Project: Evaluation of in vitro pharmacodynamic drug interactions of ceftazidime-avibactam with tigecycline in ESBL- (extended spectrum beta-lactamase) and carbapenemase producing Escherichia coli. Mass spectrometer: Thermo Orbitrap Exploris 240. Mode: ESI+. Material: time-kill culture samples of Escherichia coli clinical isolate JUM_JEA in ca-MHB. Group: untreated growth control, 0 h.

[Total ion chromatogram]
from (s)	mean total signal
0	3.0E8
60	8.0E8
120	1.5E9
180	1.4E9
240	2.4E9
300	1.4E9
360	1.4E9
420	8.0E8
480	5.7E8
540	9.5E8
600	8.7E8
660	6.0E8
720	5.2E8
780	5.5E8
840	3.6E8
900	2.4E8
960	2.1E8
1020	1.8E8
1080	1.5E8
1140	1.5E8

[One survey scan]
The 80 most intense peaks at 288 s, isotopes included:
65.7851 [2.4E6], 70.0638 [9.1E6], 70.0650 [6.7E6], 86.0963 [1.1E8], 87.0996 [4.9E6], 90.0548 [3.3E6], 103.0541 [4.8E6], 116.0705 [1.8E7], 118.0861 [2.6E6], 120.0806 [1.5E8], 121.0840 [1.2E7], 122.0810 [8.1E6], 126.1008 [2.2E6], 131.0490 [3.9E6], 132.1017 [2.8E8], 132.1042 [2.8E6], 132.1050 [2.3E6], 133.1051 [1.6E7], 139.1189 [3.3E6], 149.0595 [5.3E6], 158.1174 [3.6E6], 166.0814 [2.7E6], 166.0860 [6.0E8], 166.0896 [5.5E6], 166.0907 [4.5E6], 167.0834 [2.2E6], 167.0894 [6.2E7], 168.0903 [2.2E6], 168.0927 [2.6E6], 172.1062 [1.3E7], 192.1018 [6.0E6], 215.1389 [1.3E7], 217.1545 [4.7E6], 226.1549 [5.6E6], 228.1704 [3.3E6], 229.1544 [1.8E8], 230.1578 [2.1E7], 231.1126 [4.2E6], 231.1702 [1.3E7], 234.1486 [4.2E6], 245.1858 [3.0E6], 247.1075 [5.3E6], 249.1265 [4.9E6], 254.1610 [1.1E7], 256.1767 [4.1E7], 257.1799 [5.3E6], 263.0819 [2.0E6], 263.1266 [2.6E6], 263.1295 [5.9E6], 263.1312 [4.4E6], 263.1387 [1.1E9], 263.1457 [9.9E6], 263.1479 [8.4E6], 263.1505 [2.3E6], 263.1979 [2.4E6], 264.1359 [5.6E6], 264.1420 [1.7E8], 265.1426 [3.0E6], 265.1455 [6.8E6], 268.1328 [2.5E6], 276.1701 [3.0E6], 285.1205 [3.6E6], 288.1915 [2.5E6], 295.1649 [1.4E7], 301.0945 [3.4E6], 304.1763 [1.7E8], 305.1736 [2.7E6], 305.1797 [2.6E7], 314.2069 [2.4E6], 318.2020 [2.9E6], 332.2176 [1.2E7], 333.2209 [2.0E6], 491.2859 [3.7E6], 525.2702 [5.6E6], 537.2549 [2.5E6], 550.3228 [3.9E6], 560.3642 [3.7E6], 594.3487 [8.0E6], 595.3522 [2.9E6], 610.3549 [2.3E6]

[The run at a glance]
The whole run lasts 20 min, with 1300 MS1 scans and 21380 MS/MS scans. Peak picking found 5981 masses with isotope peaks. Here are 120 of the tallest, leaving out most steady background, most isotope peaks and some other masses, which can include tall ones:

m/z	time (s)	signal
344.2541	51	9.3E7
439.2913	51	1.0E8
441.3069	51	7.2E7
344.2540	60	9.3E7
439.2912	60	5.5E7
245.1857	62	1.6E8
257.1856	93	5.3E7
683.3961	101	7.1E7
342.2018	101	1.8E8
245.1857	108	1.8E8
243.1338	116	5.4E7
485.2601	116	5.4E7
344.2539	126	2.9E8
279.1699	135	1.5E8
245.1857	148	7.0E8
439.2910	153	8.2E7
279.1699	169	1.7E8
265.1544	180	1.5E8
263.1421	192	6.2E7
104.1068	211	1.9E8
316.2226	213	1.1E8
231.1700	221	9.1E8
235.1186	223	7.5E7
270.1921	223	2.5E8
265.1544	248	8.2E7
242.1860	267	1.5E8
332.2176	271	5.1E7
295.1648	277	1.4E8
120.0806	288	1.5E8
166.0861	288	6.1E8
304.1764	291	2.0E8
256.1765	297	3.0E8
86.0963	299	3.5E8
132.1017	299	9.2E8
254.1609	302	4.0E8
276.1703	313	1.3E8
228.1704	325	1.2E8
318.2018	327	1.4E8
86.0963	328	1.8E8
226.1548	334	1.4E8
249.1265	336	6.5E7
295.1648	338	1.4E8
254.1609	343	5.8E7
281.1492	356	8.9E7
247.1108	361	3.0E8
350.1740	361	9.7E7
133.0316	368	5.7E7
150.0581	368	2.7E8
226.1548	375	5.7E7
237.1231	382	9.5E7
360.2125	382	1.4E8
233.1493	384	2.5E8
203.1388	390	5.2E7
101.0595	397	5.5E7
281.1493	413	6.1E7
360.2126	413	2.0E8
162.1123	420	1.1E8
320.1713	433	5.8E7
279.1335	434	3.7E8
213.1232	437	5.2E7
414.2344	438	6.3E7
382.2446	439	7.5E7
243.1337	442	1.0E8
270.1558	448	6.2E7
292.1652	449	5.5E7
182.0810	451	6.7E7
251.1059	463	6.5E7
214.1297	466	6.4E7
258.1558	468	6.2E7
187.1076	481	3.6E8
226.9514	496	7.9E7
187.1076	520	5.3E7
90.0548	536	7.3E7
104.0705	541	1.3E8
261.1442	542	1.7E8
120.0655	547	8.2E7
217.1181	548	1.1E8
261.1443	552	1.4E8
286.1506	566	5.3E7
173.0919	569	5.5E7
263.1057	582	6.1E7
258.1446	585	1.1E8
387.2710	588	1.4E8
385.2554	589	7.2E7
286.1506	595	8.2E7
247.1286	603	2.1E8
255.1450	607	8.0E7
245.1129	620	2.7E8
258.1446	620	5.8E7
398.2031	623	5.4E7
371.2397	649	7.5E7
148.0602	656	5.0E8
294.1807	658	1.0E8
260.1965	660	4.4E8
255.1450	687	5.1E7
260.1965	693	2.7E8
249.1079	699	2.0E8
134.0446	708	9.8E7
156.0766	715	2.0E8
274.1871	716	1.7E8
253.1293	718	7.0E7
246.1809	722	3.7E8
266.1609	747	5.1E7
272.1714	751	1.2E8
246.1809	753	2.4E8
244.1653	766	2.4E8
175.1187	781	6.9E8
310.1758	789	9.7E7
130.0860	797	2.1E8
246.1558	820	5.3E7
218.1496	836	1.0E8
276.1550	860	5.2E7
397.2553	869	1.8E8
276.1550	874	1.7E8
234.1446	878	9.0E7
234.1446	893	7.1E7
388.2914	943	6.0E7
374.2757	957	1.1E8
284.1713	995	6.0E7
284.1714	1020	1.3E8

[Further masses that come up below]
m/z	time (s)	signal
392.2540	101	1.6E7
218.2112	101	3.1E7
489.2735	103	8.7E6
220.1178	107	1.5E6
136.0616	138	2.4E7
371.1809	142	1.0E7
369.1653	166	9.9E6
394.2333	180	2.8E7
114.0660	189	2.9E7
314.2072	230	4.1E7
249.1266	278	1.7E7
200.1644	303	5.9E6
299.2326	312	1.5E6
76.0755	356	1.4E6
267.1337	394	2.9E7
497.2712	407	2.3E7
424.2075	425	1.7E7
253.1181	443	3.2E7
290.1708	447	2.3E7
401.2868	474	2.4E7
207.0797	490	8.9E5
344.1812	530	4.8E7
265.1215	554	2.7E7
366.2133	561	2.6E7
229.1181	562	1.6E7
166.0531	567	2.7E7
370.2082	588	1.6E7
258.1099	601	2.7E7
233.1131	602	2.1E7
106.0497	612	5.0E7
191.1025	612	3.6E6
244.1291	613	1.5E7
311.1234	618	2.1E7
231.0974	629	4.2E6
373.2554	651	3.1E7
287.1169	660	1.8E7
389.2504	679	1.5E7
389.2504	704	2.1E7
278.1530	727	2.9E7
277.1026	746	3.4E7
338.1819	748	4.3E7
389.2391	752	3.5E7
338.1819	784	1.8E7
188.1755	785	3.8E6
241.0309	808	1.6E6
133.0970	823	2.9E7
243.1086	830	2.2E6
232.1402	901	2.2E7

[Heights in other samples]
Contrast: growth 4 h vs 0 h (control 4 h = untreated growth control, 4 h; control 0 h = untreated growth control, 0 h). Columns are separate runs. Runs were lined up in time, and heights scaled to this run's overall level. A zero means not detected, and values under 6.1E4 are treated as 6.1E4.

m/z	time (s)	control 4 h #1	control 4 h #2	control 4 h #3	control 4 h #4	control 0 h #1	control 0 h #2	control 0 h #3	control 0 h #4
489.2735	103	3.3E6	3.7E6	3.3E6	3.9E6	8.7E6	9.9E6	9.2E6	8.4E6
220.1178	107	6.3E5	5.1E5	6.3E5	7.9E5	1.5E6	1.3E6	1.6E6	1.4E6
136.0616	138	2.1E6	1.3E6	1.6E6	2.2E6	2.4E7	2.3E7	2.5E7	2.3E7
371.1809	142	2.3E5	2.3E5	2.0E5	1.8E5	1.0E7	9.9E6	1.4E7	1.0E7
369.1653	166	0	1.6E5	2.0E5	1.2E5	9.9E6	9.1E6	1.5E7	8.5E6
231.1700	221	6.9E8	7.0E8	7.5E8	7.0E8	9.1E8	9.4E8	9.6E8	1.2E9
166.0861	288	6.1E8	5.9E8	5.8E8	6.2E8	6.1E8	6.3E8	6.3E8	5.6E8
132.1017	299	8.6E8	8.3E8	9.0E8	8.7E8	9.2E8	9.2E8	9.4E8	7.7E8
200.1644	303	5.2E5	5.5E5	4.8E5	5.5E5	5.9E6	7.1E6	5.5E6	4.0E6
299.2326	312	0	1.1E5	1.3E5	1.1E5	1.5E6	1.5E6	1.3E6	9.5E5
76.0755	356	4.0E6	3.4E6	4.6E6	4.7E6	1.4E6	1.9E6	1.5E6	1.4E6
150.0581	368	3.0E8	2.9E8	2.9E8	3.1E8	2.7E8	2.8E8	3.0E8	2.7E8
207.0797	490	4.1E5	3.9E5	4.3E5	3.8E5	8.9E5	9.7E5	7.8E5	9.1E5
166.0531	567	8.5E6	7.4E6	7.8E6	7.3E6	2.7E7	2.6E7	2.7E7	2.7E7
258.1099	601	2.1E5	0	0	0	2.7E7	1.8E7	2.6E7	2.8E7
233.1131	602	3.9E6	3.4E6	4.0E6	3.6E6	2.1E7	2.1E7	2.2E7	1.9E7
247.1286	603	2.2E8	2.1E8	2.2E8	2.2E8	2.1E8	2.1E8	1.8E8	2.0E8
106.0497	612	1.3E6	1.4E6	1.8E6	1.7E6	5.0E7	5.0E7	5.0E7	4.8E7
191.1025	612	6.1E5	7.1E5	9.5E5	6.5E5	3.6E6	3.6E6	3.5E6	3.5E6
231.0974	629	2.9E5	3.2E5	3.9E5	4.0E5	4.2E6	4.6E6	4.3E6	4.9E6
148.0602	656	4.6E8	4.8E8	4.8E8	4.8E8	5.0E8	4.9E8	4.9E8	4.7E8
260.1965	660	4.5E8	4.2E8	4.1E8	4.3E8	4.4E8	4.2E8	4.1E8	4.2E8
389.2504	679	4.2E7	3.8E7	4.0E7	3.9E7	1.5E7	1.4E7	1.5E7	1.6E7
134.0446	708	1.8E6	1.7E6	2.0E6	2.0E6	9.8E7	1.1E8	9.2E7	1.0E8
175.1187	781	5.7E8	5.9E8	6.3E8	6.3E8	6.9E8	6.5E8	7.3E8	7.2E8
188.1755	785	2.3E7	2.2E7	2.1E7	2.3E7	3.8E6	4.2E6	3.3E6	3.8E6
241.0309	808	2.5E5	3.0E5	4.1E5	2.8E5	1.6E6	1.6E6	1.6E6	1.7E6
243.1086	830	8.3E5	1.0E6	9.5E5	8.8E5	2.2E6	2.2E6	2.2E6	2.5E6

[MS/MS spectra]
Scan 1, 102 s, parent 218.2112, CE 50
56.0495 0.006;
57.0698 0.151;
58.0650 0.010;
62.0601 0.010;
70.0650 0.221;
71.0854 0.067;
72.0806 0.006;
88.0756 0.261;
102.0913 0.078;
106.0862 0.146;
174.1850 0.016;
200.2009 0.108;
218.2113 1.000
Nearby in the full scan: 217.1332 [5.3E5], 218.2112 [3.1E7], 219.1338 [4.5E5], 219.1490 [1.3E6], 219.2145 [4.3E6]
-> [M+H]+ of C12H27NO2; best candidate, uncertain: 2-[2-hydroxyethyl(octyl)amino]ethanol, CCCCCCCCN(CCO)CCO. Estimated probability 0.60.
Ranked candidates:
2-[2-hydroxyethyl(octyl)amino]ethanol, CCCCCCCCN(CCO)CCO as [M+H]+, p=60%
Dodecanoic acid, CCCCCCCCCCCC(=O)O as [M+NH4]+, p=7%
none of these, p=33%
Peak assignments:
218.2113: C12H28NO2+ (precursor)
200.2009: C12H26NO+ (loss of H2O)
174.1850: C10H24NO+ (loss of C2H4O)
106.0862: C4H12NO2+ (loss of C8H16)
102.0913: C5H12NO+ (loss of C7H16O)
88.0756: C4H10NO+ (loss of C8H18O)
71.0854: C5H11+ (loss of C7H17NO2)
70.0650: C4H8N+
57.0698: C4H9+ (loss of C8H19NO2)

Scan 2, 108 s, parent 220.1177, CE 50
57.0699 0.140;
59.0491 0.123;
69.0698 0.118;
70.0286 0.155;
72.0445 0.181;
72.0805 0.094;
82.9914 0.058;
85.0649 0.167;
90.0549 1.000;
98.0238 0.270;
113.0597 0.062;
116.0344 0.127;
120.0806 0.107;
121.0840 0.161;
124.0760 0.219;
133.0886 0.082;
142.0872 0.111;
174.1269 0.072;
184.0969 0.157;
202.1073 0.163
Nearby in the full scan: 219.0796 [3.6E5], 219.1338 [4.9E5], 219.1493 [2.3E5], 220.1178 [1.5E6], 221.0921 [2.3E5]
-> [M+H]+ of C9H17NO5. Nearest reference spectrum pantothenic acid, CC(C)(CO)C(O)C(=O)NCCC(=O)O; the fit is partial, so an isomer is as likely.
Peak assignments:
202.1073: C9H16NO4+ (loss of H2O)
184.0969: C9H14NO3+ (loss of 2 H2O)
124.0760: C7H10NO+
116.0344: C4H6NO3+ (loss of C5H12O2)
113.0597: C6H9O2+ (loss of C3H9NO3)
98.0238: C4H4NO2+
90.0549: C3H8NO2+ (loss of C6H10O3)
85.0649: C5H9O+ (loss of C4H9NO4)
72.0445: C3H6NO+ (loss of C6H12O4)
70.0286: C3H4NO+ (loss of C6H14O4)
69.0698: C5H9+ (loss of C4H9NO5)
59.0491: C3H7O+ (loss of C6H11NO4)
57.0699: C4H9+ (loss of C5H9NO5)

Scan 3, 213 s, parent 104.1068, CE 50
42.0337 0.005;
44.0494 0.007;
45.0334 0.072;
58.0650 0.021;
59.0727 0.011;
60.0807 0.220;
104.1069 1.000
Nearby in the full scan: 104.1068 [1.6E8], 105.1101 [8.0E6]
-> [M]+ of Choline (C5H14NO); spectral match. C[N+](C)(C)CCO A positional isomer or stereoisomer could give the same spectrum.
Peak assignments:
104.1069: C5H14NO+ (precursor)
60.0807: C3H10N+ protonated trimethylamine
58.0650: C3H8N+ dimethyliminium
45.0334: C2H5O+ (loss of C3H9N)
44.0494: C2H6N+ (loss of C3H8O)

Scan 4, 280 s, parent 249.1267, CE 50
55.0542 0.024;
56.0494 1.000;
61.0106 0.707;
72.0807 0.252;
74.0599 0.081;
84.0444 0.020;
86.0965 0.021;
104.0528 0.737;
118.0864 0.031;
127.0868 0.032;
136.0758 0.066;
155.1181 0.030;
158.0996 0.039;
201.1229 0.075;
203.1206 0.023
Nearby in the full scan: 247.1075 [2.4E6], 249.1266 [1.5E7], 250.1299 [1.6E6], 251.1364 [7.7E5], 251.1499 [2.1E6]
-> C10H20N2O3S, seen as [M+H]+. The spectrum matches met-val, OC(=O)C(NC(=O)C(N)CCSC)C(C)C (MSI level 2).
Peak assignments:
203.1206: C9H19N2OS+ (loss of CH2O2)
201.1229: C9H17N2O3+ (loss of CH4S)
158.0996: C8H16NS+ (loss of C2H5NO3)
155.1181: C8H15N2O+ (loss of C2H6O2S)
136.0758: C8H10NO+
127.0868: C6H11N2O+ (loss of C4H10O2S)
118.0864: C5H12NO2+ (loss of C5H9NOS)
104.0528: C4H10NS+ (loss of C6H11NO3)
86.0965: C5H12N+ (loss of C5H9NO3S)
84.0444: C4H6NO+ (loss of C6H15NO2S)
74.0599: C3H8NO+ (loss of C7H13NO2S)
72.0807: C4H10N+ valine immonium
61.0106: C2H5S+ (loss of C8H16N2O3)
56.0494: C3H6N+ (loss of C7H15NO3S)
55.0542: C4H7+ (loss of C6H14N2O3S)

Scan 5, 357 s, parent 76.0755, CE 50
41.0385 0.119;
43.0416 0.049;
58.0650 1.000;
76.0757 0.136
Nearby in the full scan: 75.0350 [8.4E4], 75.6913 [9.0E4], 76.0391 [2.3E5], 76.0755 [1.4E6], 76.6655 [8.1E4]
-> Likely 1-Amino-2-propanol, CC(O)CN (C3H9NO, [M+H]+). Estimated probability 0.71. Class: Organonitrogen compounds.
Ranked candidates for C3H9NO [M+H]+:
1-Amino-2-propanol, CC(O)CN, p=71%
Alaninol, CC(N)CO, p=3%
none of these, p=26%
Peak assignments:
76.0757: C3H10NO+ (precursor)
58.0650: C3H8N+ (loss of H2O)
41.0385: C3H5+ (loss of H2O + NH3)

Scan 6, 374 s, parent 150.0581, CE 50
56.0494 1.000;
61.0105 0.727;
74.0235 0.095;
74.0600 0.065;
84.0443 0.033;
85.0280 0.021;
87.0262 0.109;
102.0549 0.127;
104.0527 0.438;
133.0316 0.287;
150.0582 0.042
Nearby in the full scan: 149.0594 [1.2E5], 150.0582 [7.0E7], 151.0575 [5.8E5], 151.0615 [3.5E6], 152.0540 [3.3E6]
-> [M+H]+ of Methionine (C5H11NO2S); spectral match. CSCCC(N)C(=O)O A positional isomer or stereoisomer could give the same spectrum.
Peak assignments:
150.0582: C5H12NO2S+ (precursor)
133.0316: C5H9O2S+ (loss of NH3)
104.0527: C4H10NS+ (loss of CH2O2)
102.0549: C4H8NO2+ (loss of CH4S)
87.0262: C4H7S+ (loss of CH5NO2)
85.0280: C4H5O2+
84.0443: C4H6NO+
74.0600: C3H8NO+ (loss of C2H4OS)
74.0235: C2H4NO2+ (loss of C3H8S)
61.0105: C2H5S+ (loss of C3H7NO2)
56.0494: C3H6N+ (loss of C2H6O2S)

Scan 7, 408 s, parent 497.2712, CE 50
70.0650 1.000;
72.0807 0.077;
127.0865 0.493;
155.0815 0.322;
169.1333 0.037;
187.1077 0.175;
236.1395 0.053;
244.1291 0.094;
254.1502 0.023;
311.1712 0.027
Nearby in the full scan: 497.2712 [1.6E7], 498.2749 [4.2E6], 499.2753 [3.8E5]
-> [M+H]+ of C22H36N6O7; a weak lead is CC(NC(=O)C1CCCN1C(=O)CNC(=O)C(NC(=O)C1CCCN1C(=O)CN)C(C)C)C(=O)O or something close to it. Estimated probability 0.55.
Peak assignments:
244.1291: C10H18N3O4+
236.1395: C12H18N3O2+
187.1077: C8H15N2O3+
155.0815: C7H11N2O2+
127.0865: C6H11N2O+
72.0807: C4H10N+
70.0650: C4H8N+

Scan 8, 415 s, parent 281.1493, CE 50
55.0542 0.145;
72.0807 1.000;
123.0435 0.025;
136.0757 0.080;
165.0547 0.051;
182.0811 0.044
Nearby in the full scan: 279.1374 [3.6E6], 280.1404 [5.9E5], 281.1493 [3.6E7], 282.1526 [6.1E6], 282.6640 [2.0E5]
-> C14H20N2O4, seen as [M+H]+. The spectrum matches Val-Tyr, CC(C)C(N)C(=O)NC(Cc1ccc(O)cc1)C(=O)O (MSI level 2). Regioisomers cannot be ruled out by MS2.
Peak assignments:
182.0811: C9H12NO3+ (loss of C5H9NO)
165.0547: C9H9O3+ (loss of C5H12N2O)
136.0757: C8H10NO+ tyrosine immonium
123.0435: C7H7O2+ (loss of C7H14N2O2)
72.0807: C4H10N+ valine immonium
55.0542: C4H7+

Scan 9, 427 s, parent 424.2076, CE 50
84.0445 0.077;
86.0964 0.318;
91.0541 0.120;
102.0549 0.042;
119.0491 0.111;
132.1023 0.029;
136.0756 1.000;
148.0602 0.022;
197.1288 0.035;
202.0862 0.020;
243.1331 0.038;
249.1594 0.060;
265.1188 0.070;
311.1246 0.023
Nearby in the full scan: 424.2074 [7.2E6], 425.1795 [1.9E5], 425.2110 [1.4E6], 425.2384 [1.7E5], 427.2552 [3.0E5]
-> [M+H]+ of C20H29N3O7; a weak lead is Tyr-Ile-Glu, CCC(C)C(NC(=O)C(N)Cc1ccc(O)cc1)C(=O)NC(CCC(=O)O)C(=O)O or something close to it. Estimated probability 0.53.
Peak assignments:
265.1188: C13H17N2O4+ (loss of C7H13NO3)
249.1594: C14H21N2O2+ (loss of C6H9NO5)
136.0756: C8H10NO+
119.0491: C8H7O+
102.0549: C4H8NO2+
91.0541: C7H7+
86.0964: C5H12N+
84.0445: C4H6NO+

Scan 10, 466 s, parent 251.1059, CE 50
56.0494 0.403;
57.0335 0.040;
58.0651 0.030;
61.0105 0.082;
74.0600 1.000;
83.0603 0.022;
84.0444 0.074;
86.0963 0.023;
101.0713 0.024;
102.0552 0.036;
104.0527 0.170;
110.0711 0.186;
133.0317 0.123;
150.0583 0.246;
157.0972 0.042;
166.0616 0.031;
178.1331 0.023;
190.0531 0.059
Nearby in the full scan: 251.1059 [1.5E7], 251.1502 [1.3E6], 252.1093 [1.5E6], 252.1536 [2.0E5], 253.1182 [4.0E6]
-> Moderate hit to Thr-Met, CSCCC(NC(=O)C(N)C(C)O)C(=O)O; C9H18N2O4S as [M+H]+. The formula is firmer than the structure.
Peak assignments:
190.0531: C7H12NO3S+ (loss of C2H7NO)
157.0972: C7H13N2O2+ (loss of C2H6O2S)
150.0583: C5H12NO2S+ (loss of C4H7NO2)
133.0317: C5H9O2S+ (loss of C4H10N2O2)
104.0527: C4H10NS+ (loss of C5H9NO4)
102.0552: C4H8NO2+ (loss of C5H11NO2S)
101.0713: C4H9N2O+ (loss of C5H10O3S)
86.0963: C5H12N+ (loss of C4H7NO4S)
84.0444: C4H6NO+ (loss of C5H13NO3S)
74.0600: C3H8NO+ (loss of C6H11NO3S)
61.0105: C2H5S+ (loss of C7H14N2O4)
58.0651: C3H8N+ (loss of C6H11NO4S)
57.0335: C3H5O+ (loss of C6H14N2O3S)
56.0494: C3H6N+ (loss of C6H13NO4S)

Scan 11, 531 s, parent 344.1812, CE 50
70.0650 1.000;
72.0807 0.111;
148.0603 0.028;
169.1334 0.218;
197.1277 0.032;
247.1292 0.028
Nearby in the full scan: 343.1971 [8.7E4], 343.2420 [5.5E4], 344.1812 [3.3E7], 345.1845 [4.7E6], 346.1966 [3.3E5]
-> [M+H]+ of C15H25N3O6; probably Pro-Val-Glu, CC(C)C(NC(=O)C1CCCN1)C(=O)NC(CCC(=O)O)C(=O)O or a near isomer. Estimated probability 0.73.
Peak assignments:
169.1334: C9H17N2O+ (loss of C6H9NO5)
72.0807: C4H10N+
70.0650: C4H8N+

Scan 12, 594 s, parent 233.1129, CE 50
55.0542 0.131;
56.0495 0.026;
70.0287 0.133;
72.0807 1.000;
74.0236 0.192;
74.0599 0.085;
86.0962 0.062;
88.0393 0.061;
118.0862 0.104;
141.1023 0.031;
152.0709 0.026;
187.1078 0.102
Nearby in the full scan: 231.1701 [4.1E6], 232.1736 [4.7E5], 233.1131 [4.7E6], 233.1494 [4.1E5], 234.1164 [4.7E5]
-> C9H16N2O5, [M+H]+: Aspartyl-Valine or an isomer (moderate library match). C(=O)(NC(C(=O)O)C(C)C)C(N)CC(=O)O.
Peak assignments:
187.1078: C8H15N2O3+ (loss of CH2O2)
141.1023: C7H13N2O+ (loss of C2H4O4)
118.0862: C5H12NO2+ (loss of C4H5NO3)
74.0236: C2H4NO2+ (loss of C7H13NO3)
72.0807: C4H10N+ (loss of C5H7NO5)
70.0287: C3H4NO+ (loss of C6H13NO4)

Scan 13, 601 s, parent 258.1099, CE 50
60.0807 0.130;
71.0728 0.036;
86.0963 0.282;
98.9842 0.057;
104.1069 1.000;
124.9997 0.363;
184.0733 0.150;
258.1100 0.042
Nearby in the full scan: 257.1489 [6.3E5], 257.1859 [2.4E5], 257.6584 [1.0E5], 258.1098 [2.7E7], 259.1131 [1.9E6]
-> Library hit: Glycero-3-phosphocholine; C8H20NO6P; [M+H]+; C[N+](C)(C)CCOP(=O)([O-])OCC(O)CO.
Peak assignments:
258.1100: C8H21NO6P+ (precursor)
184.0733: C5H15NO4P+ (loss of C3H6O2)
124.9997: C2H6O4P+ (loss of C6H15NO2)
104.1069: C5H14NO+ (loss of C3H7O5P)
98.9842: H4O4P+ (loss of C8H17NO2)
86.0963: C5H12N+ (loss of C3H9O6P)
60.0807: C3H10N+ (loss of C5H11O6P)

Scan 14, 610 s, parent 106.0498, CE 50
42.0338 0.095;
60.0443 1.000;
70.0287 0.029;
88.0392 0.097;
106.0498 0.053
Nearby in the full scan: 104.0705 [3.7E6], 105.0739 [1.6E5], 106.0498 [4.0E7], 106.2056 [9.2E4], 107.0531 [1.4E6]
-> Likely SERINE, NC(CO)C(=O)O (C3H7NO3, [M+H]+). Estimated probability 0.72.
Ranked candidates for C3H7NO3 [M+H]+:
SERINE, NC(CO)C(=O)O, p=72%
none of these, p=28%
Peak assignments:
106.0498: C3H8NO3+ (precursor)
88.0392: C3H6NO2+ (loss of H2O)
60.0443: C2H6NO+ (loss of CH2O2)
42.0338: C2H4N+ (loss of CH2O2 + H2O)

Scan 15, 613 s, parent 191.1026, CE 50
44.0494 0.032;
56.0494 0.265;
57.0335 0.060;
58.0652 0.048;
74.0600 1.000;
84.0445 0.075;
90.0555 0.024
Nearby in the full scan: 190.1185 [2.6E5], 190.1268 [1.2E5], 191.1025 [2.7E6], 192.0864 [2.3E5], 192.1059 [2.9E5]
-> [M+H]+ of C7H14N2O4; a weak lead is H-thr-ala-oh, CC(NC(=O)C(N)C(C)O)C(=O)O or something close to it. Estimated probability 0.65.
Peak assignments:
84.0445: C4H6NO+ (loss of C3H9NO3)
74.0600: C3H8NO+ (loss of C4H7NO3)
58.0652: C3H8N+ (loss of C4H7NO4)
57.0335: C3H5O+ (loss of C4H10N2O3)
56.0494: C3H6N+ (loss of C4H9NO4)

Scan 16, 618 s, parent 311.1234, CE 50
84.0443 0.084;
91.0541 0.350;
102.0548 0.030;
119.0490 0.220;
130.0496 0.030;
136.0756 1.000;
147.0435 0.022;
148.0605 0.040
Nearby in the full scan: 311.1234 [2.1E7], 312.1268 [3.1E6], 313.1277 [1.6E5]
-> [M+H]+ of C14H18N2O6; probably tyrosylglutamic acid, NC(Cc1ccc(O)cc1)C(=O)NC(CCC(=O)O)C(=O)O or a near isomer. Estimated probability 0.77.
Peak assignments:
148.0605: C5H10NO4+ (loss of C9H9NO2)
136.0756: C8H10NO+ (loss of C6H9NO5)
119.0490: C8H7O+ (loss of C6H12N2O5)
91.0541: C7H7+
84.0443: C4H6NO+

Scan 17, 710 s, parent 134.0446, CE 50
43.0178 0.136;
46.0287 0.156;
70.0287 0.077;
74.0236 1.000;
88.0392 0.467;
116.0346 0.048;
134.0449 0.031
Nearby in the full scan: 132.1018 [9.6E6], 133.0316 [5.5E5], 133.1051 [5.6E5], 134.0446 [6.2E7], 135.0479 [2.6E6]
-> Neutral formula C4H7NO4 ([M+H]+); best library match Aspartic acid, SMILES NC(CC(=O)O)C(=O)O.
Peak assignments:
134.0449: C4H8NO4+ (precursor)
116.0346: C4H6NO3+ (loss of H2O)
88.0392: C3H6NO2+ (loss of CH2O2)
74.0236: C2H4NO2+ (loss of C2H4O2)
70.0287: C3H4NO+ (loss of CH2O2 + H2O)
46.0287: CH4NO+ (loss of C3H4O3)
43.0178: C2H3O+ (loss of C2H5NO3)

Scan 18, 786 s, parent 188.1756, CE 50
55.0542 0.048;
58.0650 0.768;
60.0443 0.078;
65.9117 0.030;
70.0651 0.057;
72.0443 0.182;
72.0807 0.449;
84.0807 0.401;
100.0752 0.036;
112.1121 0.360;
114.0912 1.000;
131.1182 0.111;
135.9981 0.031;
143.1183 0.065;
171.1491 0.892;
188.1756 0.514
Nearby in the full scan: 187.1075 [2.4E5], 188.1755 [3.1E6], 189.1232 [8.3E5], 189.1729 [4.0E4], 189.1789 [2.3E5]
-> C9H21N3O, seen as [M+H]+. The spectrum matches N8-Acetylspermidine, CC(O)=NCCCCNCCCN (MSI level 2). No standard was run, so an isomer is possible.
Peak assignments:
188.1756: C9H22N3O+ (precursor)
171.1491: C9H19N2O+ (loss of NH3)
143.1183: C7H15N2O+ (loss of C2H7N)
131.1182: C6H15N2O+ (loss of C3H7N)
114.0912: C6H12NO+ (loss of C3H10N2)
112.1121: C7H14N+ (loss of C2H8N2O)
100.0752: C5H10NO+ (loss of C4H12N2)
84.0807: C5H10N+ (loss of C4H12N2O)
72.0807: C4H10N+ (loss of C5H12N2O)
72.0443: C3H6NO+ (loss of C6H16N2)
70.0651: C4H8N+ (loss of C5H14N2O)
60.0443: C2H6NO+ (loss of C7H16N2)
58.0650: C3H8N+ (loss of C6H14N2O)
55.0542: C4H7+ (loss of C5H15N3O)

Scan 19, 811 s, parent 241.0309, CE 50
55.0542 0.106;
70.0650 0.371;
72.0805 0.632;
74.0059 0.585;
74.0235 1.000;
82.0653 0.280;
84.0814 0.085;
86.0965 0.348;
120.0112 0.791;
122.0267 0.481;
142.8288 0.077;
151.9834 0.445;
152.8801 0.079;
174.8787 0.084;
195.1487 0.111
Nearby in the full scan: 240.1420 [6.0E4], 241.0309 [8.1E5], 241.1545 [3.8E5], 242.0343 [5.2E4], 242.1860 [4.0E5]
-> Best structure, with high confidence: Cystine, NC(CSSCC(N)C(=O)O)C(=O)O (C6H12N2O4S2, [M+H]+). Estimated probability 0.93.
Ranked candidates for C6H12N2O4S2 [M+H]+:
Cystine, NC(CSSCC(N)C(=O)O)C(=O)O, p=93%
none of these, p=7%
Peak assignments:
151.9834: C3H6NO2S2+ (loss of C3H7NO2)
122.0267: C3H8NO2S+ (loss of C3H5NO2S)
120.0112: C3H6NO2S+ (loss of C3H7NO2S)
86.0965: C5H12N+ (loss of CHNO4S2)
84.0814: C5H10N+ (loss of CH3NO4S2)
82.0653: C5H8N+ (loss of CH5NO4S2)
74.0235: C2H4NO2+ (loss of C4H9NO2S2)
74.0059: C2H4NS+ (loss of C4H9NO4S)
72.0805: C4H10N+ (loss of C2H3NO4S2)
70.0650: C4H8N+ (loss of C2H5NO4S2)
55.0542: C4H7+ (loss of C2H6N2O4S2)

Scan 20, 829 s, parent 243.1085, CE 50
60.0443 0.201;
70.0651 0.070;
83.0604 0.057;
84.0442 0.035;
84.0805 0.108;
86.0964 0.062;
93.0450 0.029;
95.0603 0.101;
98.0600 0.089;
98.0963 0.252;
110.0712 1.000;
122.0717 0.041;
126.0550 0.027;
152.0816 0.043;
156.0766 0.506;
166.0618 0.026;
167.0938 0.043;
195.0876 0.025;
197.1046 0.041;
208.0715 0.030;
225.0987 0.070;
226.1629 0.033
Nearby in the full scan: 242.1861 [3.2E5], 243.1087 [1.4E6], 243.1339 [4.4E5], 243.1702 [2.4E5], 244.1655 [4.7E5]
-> C9H14N4O4, [M+H]+: Ser-His or an isomer (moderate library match). NC(CO)C(=O)NC(Cc1cnc[nH]1)C(=O)O.
Peak assignments:
225.0987: C9H13N4O3+ (loss of H2O)
208.0715: C9H10N3O3+ (loss of H2O + NH3)
195.0876: C8H11N4O2+ (loss of CH4O2)
166.0618: C7H8N3O2+ (loss of C2H7NO2)
156.0766: C6H10N3O2+ (loss of C3H5NO2)
152.0816: C7H10N3O+ (loss of C2H5NO3)
122.0717: C6H8N3+ (loss of C3H7NO4)
110.0712: C5H8N3+ (loss of C4H7NO4)
95.0603: C5H7N2+ (loss of C4H8N2O4)
93.0450: C5H5N2+ (loss of C4H10N2O4)
83.0604: C4H7N2+ (loss of C5H8N2O4)
60.0443: C2H6NO+ (loss of C7H9N3O3)

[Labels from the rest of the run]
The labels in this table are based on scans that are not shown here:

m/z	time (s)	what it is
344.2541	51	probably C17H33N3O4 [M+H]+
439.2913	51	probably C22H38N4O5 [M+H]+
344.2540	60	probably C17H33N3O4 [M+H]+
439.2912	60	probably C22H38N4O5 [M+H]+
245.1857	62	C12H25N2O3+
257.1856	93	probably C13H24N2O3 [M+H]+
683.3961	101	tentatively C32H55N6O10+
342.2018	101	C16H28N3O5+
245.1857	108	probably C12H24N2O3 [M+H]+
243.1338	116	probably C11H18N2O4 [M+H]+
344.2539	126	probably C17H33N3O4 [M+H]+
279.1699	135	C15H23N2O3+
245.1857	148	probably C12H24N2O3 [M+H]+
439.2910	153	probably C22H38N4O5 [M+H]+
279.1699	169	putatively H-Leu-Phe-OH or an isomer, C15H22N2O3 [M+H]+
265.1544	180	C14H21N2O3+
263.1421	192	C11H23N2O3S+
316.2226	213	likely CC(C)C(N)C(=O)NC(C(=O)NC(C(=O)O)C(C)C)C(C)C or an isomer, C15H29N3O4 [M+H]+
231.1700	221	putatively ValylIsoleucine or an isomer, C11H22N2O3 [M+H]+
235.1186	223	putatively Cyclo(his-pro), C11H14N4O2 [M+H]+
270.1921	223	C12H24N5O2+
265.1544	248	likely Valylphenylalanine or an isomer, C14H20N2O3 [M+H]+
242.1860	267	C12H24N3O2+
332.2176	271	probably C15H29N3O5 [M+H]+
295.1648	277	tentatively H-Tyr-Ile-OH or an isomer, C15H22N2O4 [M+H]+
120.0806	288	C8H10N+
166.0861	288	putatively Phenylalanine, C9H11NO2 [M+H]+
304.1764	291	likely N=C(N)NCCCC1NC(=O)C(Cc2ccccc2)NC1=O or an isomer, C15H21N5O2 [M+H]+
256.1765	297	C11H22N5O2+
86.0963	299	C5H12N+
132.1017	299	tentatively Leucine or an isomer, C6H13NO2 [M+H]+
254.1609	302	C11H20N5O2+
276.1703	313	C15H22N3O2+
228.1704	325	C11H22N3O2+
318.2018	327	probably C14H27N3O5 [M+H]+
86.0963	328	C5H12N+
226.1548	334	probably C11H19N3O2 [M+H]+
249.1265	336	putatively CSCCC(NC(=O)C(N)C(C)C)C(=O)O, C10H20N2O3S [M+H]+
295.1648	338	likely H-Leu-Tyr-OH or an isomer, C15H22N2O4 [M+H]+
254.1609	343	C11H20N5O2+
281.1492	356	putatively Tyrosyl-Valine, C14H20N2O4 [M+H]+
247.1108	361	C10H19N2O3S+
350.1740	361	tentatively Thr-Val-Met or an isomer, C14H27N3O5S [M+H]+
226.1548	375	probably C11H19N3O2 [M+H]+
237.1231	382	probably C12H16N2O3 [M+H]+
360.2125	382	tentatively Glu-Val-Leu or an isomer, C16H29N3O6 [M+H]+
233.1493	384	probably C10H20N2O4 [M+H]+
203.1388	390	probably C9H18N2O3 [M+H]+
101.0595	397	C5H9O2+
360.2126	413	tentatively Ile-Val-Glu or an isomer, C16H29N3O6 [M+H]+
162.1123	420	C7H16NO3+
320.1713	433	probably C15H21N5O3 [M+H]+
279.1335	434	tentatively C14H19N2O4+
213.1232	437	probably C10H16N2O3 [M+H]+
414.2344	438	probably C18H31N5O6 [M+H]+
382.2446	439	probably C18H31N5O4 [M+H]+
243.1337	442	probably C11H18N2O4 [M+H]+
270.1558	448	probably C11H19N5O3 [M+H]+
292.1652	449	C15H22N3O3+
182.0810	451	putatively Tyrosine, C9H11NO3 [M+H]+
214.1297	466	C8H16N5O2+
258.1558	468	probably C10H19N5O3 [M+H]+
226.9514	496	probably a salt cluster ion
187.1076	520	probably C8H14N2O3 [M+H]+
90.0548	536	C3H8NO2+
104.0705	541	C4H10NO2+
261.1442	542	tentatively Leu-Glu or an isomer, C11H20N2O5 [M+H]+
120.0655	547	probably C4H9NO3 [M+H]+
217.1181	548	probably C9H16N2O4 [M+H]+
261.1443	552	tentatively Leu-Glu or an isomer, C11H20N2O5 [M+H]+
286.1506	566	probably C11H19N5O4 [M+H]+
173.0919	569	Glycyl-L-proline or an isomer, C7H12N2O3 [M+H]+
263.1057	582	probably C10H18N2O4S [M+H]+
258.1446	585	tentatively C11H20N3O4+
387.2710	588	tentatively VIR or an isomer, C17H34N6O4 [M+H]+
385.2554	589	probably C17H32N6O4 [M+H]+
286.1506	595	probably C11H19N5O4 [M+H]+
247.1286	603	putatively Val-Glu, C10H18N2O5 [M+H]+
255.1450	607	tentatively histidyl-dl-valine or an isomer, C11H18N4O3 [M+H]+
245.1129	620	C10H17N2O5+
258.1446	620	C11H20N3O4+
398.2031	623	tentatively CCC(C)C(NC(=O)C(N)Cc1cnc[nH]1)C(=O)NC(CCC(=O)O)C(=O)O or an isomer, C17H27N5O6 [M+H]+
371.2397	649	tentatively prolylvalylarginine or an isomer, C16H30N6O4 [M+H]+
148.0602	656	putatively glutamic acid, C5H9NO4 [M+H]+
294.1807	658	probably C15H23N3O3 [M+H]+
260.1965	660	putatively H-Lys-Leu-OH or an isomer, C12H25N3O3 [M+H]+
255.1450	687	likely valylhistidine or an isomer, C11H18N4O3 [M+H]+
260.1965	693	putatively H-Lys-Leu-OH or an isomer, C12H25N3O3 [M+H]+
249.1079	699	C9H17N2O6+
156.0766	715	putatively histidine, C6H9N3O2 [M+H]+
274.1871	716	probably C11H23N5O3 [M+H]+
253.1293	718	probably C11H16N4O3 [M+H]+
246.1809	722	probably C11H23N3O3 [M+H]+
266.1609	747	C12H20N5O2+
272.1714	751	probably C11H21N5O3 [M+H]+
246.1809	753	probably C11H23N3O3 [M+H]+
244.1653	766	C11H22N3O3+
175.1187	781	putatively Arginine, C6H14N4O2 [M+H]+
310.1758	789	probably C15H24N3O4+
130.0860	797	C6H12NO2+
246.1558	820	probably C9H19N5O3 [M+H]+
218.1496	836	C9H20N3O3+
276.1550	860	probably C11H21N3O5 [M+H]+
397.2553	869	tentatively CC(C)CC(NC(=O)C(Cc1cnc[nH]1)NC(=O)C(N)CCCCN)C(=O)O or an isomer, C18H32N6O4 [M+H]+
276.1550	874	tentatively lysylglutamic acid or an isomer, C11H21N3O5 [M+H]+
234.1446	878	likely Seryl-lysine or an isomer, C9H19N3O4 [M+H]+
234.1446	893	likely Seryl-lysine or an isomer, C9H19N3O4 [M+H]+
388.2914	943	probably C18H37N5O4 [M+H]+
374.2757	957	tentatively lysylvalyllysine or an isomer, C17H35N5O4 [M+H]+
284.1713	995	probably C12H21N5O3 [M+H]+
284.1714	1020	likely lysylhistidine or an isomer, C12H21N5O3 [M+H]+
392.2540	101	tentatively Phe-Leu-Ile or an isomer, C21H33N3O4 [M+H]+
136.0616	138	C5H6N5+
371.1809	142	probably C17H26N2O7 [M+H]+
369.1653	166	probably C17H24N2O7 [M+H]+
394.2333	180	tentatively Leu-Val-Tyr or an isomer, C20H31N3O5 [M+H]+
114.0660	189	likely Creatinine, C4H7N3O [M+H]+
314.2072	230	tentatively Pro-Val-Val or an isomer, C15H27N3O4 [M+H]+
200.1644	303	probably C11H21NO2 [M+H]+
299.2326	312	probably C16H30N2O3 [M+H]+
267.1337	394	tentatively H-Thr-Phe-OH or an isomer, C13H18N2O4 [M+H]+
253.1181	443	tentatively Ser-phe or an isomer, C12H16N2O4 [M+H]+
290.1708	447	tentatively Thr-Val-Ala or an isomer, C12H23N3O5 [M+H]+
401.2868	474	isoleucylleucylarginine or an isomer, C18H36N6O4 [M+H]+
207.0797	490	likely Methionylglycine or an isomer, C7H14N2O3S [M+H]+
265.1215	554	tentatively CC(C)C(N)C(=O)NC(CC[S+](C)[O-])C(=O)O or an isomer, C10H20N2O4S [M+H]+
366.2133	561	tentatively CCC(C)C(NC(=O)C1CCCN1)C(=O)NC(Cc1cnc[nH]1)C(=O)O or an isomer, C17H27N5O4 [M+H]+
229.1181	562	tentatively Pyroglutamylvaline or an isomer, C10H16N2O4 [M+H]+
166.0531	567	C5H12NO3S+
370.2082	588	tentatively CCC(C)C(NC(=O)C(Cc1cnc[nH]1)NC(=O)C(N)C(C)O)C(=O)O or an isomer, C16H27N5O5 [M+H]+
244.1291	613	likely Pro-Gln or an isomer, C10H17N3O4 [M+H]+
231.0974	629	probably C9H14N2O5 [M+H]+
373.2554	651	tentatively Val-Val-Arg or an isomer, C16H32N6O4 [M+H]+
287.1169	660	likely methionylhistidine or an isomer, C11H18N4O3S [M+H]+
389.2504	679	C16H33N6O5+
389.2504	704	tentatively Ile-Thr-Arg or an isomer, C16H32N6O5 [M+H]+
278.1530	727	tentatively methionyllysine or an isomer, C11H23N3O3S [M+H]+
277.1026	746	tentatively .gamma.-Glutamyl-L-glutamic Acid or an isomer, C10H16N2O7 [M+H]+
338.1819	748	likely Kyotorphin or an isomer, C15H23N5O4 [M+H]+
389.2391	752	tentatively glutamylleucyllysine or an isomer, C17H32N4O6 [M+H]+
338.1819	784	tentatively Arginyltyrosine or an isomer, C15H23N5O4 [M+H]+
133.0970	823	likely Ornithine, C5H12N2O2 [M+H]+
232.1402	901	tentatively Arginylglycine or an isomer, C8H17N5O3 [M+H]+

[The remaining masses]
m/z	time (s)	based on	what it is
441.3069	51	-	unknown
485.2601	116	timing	probably [2M+H]+ of the molecule that gives 243.1338 (C11H18N2O4)
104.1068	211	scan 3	putatively Choline, C5H14NO [M]+
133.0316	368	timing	probably [M+H-NH3]+ of the molecule that gives 150.0581 (putatively Methionine)
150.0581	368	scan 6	putatively Methionine, C5H11NO2S [M+H]+
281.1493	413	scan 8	putatively Val-Tyr, C14H20N2O4 [M+H]+
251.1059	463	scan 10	tentatively Thr-Met or an isomer, C9H18N2O4S [M+H]+
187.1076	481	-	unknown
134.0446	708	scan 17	putatively Aspartic acid, C4H7NO4 [M+H]+
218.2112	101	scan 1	tentatively 2-[2-hydroxyethyl(octyl)amino]ethanol, C12H27NO2 [M+H]+, usually a lab contaminant
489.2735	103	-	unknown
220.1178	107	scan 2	tentatively pantothenic acid or an isomer, C9H17NO5 [M+H]+
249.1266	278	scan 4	putatively met-val, C10H20N2O3S [M+H]+
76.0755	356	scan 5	likely 1-Amino-2-propanol, C3H9NO [M+H]+
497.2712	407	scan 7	tentatively CC(NC(=O)C1CCCN1C(=O)CNC(=O)C(NC(=O)C1CCCN1C(=O)CN)C(C)C)C(=O)O or an isomer, C22H36N6O7 [M+H]+
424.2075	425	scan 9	tentatively Tyr-Ile-Glu or an isomer, C20H29N3O7 [M+H]+
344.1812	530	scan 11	likely Pro-Val-Glu or an isomer, C15H25N3O6 [M+H]+
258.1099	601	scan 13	putatively Glycero-3-phosphocholine, C8H20NO6P [M+H]+
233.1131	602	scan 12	tentatively Aspartyl-Valine or an isomer, C9H16N2O5 [M+H]+
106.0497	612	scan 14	likely SERINE, C3H7NO3 [M+H]+
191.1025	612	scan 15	tentatively H-thr-ala-oh or an isomer, C7H14N2O4 [M+H]+
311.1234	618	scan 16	likely tyrosylglutamic acid or an isomer, C14H18N2O6 [M+H]+
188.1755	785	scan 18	putatively N8-Acetylspermidine, C9H21N3O [M+H]+
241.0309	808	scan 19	Cystine, C6H12N2O4S2 [M+H]+
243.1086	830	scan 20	tentatively Ser-His or an isomer, C9H14N4O4 [M+H]+

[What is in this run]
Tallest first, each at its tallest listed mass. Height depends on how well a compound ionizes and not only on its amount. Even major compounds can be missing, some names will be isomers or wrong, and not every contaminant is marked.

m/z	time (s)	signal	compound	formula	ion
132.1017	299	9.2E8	tentatively Leucine or an isomer	C6H13NO2	[M+H]+
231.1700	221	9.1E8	putatively ValylIsoleucine or an isomer	C11H22N2O3	[M+H]+
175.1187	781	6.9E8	putatively Arginine	C6H14N4O2	[M+H]+
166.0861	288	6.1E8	putatively Phenylalanine	C9H11NO2	[M+H]+
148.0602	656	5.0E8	putatively glutamic acid	C5H9NO4	[M+H]+
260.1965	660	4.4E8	putatively H-Lys-Leu-OH or an isomer	C12H25N3O3	[M+H]+
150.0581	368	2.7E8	putatively Methionine	C5H11NO2S	[M+H]+
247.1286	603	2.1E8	putatively Val-Glu	C10H18N2O5	[M+H]+
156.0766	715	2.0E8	putatively histidine	C6H9N3O2	[M+H]+
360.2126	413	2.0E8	tentatively Ile-Val-Glu or an isomer	C16H29N3O6	[M+H]+
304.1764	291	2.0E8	likely N=C(N)NCCCC1NC(=O)C(Cc2ccccc2)NC1=O or an isomer	C15H21N5O2	[M+H]+
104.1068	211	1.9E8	putatively Choline	C5H14NO	[M]+
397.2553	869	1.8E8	tentatively CC(C)CC(NC(=O)C(Cc1cnc[nH]1)NC(=O)C(N)CCCCN)C(=O)O or an isomer	C18H32N6O4	[M+H]+
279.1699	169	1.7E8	putatively H-Leu-Phe-OH or an isomer	C15H22N2O3	[M+H]+
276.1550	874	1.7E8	tentatively lysylglutamic acid or an isomer	C11H21N3O5	[M+H]+
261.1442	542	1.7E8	tentatively Leu-Glu or an isomer	C11H20N2O5	[M+H]+
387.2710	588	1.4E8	tentatively VIR or an isomer	C17H34N6O4	[M+H]+
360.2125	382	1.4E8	tentatively Glu-Val-Leu or an isomer	C16H29N3O6	[M+H]+
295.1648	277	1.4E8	tentatively H-Tyr-Ile-OH or an isomer	C15H22N2O4	[M+H]+
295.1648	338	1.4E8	likely H-Leu-Tyr-OH or an isomer	C15H22N2O4	[M+H]+
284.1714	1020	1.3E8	likely lysylhistidine or an isomer	C12H21N5O3	[M+H]+
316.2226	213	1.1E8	likely CC(C)C(N)C(=O)NC(C(=O)NC(C(=O)O)C(C)C)C(C)C or an isomer	C15H29N3O4	[M+H]+
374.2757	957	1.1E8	tentatively lysylvalyllysine or an isomer	C17H35N5O4	[M+H]+
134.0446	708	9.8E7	putatively Aspartic acid	C4H7NO4	[M+H]+
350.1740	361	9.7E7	tentatively Thr-Val-Met or an isomer	C14H27N3O5S	[M+H]+
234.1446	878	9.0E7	likely Seryl-lysine or an isomer	C9H19N3O4	[M+H]+
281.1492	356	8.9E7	putatively Tyrosyl-Valine	C14H20N2O4	[M+H]+
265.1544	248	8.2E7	likely Valylphenylalanine or an isomer	C14H20N2O3	[M+H]+
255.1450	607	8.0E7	tentatively histidyl-dl-valine or an isomer	C11H18N4O3	[M+H]+
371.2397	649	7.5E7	tentatively prolylvalylarginine or an isomer	C16H30N6O4	[M+H]+
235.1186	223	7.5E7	putatively Cyclo(his-pro)	C11H14N4O2	[M+H]+
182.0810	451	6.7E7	putatively Tyrosine	C9H11NO3	[M+H]+
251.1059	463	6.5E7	tentatively Thr-Met or an isomer	C9H18N2O4S	[M+H]+
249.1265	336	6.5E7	putatively CSCCC(NC(=O)C(N)C(C)C)C(=O)O	C10H20N2O3S	[M+H]+
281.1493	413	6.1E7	putatively Val-Tyr	C14H20N2O4	[M+H]+
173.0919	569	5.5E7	Glycyl-L-proline or an isomer	C7H12N2O3	[M+H]+
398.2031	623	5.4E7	tentatively CCC(C)C(NC(=O)C(N)Cc1cnc[nH]1)C(=O)NC(CCC(=O)O)C(=O)O or an isomer	C17H27N5O6	[M+H]+
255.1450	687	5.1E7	likely valylhistidine or an isomer	C11H18N4O3	[M+H]+
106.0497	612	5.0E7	likely SERINE	C3H7NO3	[M+H]+
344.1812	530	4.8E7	likely Pro-Val-Glu or an isomer	C15H25N3O6	[M+H]+
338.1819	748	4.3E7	likely Kyotorphin or an isomer	C15H23N5O4	[M+H]+
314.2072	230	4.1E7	tentatively Pro-Val-Val or an isomer	C15H27N3O4	[M+H]+
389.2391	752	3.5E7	tentatively glutamylleucyllysine or an isomer	C17H32N4O6	[M+H]+
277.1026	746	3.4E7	tentatively .gamma.-Glutamyl-L-glutamic Acid or an isomer	C10H16N2O7	[M+H]+
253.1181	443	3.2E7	tentatively Ser-phe or an isomer	C12H16N2O4	[M+H]+
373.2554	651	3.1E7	tentatively Val-Val-Arg or an isomer	C16H32N6O4	[M+H]+
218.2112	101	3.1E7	tentatively 2-[2-hydroxyethyl(octyl)amino]ethanol, usually a lab contaminant	C12H27NO2	[M+H]+
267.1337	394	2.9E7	tentatively H-Thr-Phe-OH or an isomer	C13H18N2O4	[M+H]+
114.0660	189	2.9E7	likely Creatinine	C4H7N3O	[M+H]+
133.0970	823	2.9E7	likely Ornithine	C5H12N2O2	[M+H]+
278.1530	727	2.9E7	tentatively methionyllysine or an isomer	C11H23N3O3S	[M+H]+
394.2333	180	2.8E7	tentatively Leu-Val-Tyr or an isomer	C20H31N3O5	[M+H]+
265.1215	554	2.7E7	tentatively CC(C)C(N)C(=O)NC(CC[S+](C)[O-])C(=O)O or an isomer	C10H20N2O4S	[M+H]+
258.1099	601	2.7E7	putatively Glycero-3-phosphocholine	C8H20NO6P	[M+H]+
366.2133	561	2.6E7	tentatively CCC(C)C(NC(=O)C1CCCN1)C(=O)NC(Cc1cnc[nH]1)C(=O)O or an isomer	C17H27N5O4	[M+H]+
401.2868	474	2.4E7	isoleucylleucylarginine or an isomer	C18H36N6O4	[M+H]+
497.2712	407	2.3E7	tentatively CC(NC(=O)C1CCCN1C(=O)CNC(=O)C(NC(=O)C1CCCN1C(=O)CN)C(C)C)C(=O)O or an isomer	C22H36N6O7	[M+H]+
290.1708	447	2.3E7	tentatively Thr-Val-Ala or an isomer	C12H23N3O5	[M+H]+
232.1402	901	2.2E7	tentatively Arginylglycine or an isomer	C8H17N5O3	[M+H]+
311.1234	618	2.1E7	likely tyrosylglutamic acid or an isomer	C14H18N2O6	[M+H]+
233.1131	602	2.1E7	tentatively Aspartyl-Valine or an isomer	C9H16N2O5	[M+H]+
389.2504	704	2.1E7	tentatively Ile-Thr-Arg or an isomer	C16H32N6O5	[M+H]+
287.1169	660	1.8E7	likely methionylhistidine or an isomer	C11H18N4O3S	[M+H]+
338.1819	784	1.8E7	tentatively Arginyltyrosine or an isomer	C15H23N5O4	[M+H]+
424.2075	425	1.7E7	tentatively Tyr-Ile-Glu or an isomer	C20H29N3O7	[M+H]+
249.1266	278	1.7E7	putatively met-val	C10H20N2O3S	[M+H]+
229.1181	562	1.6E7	tentatively Pyroglutamylvaline or an isomer	C10H16N2O4	[M+H]+
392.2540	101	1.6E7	tentatively Phe-Leu-Ile or an isomer	C21H33N3O4	[M+H]+
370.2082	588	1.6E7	tentatively CCC(C)C(NC(=O)C(Cc1cnc[nH]1)NC(=O)C(N)C(C)O)C(=O)O or an isomer	C16H27N5O5	[M+H]+
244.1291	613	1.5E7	likely Pro-Gln or an isomer	C10H17N3O4	[M+H]+

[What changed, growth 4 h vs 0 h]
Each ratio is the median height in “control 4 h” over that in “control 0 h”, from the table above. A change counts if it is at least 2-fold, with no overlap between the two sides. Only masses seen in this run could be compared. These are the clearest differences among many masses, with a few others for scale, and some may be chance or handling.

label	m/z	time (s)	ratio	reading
putatively N8-Acetylspermidine, C9H21N3O [M+H]+	188.1755	785	5.9	higher in control 4 h
likely 1-Amino-2-propanol, C3H9NO [M+H]+	76.0755	356	3	higher in control 4 h
C16H33N6O5+	389.2504	679	2.6	higher in control 4 h
putatively Val-Glu, C10H18N2O5 [M+H]+	247.1286	603	1.1	no clear change
putatively Methionine, C5H11NO2S [M+H]+	150.0581	368	1.1	no clear change
putatively H-Lys-Leu-OH or an isomer, C12H25N3O3 [M+H]+	260.1965	660	1	no clear change
putatively glutamic acid, C5H9NO4 [M+H]+	148.0602	656	0.98	no clear change
putatively Phenylalanine, C9H11NO2 [M+H]+	166.0861	288	0.97	no clear change
tentatively Leucine or an isomer, C6H13NO2 [M+H]+	132.1017	299	0.94	no clear change
putatively Arginine, C6H14N4O2 [M+H]+	175.1187	781	0.87	no clear change
putatively ValylIsoleucine or an isomer, C11H22N2O3 [M+H]+	231.1700	221	0.74	no clear change
likely Methionylglycine or an isomer, C7H14N2O3S [M+H]+	207.0797	490	0.44	lower in control 4 h
tentatively pantothenic acid or an isomer, C9H17NO5 [M+H]+	220.1178	107	0.43	lower in control 4 h
tentatively Ser-His or an isomer, C9H14N4O4 [M+H]+	243.1086	830	0.42	lower in control 4 h
unknown	489.2735	103	0.39	lower in control 4 h
C5H12NO3S+	166.0531	567	0.28	lower in control 4 h
tentatively H-thr-ala-oh or an isomer, C7H14N2O4 [M+H]+	191.1025	612	0.19	lower in control 4 h
Cystine, C6H12N2O4S2 [M+H]+	241.0309	808	0.18	lower in control 4 h
tentatively Aspartyl-Valine or an isomer, C9H16N2O5 [M+H]+	233.1131	602	0.18	lower in control 4 h
probably C11H21NO2 [M+H]+	200.1644	303	0.094	lower in control 4 h
probably C9H14N2O5 [M+H]+	231.0974	629	0.08	lower in control 4 h
C5H6N5+	136.0616	138	0.079	lower in control 4 h
probably C16H30N2O3 [M+H]+	299.2326	312	0.079	lower in control 4 h
likely SERINE, C3H7NO3 [M+H]+	106.0497	612	0.031	lower in control 4 h
probably C17H26N2O7 [M+H]+	371.1809	142	0.021	lower in control 4 h
putatively Aspartic acid, C4H7NO4 [M+H]+	134.0446	708	0.019	lower in control 4 h
probably C17H24N2O7 [M+H]+	369.1653	166	0.015	lower in control 4 h
putatively Glycero-3-phosphocholine, C8H20NO6P [M+H]+	258.1099	601	under 0.0023	lower in control 4 h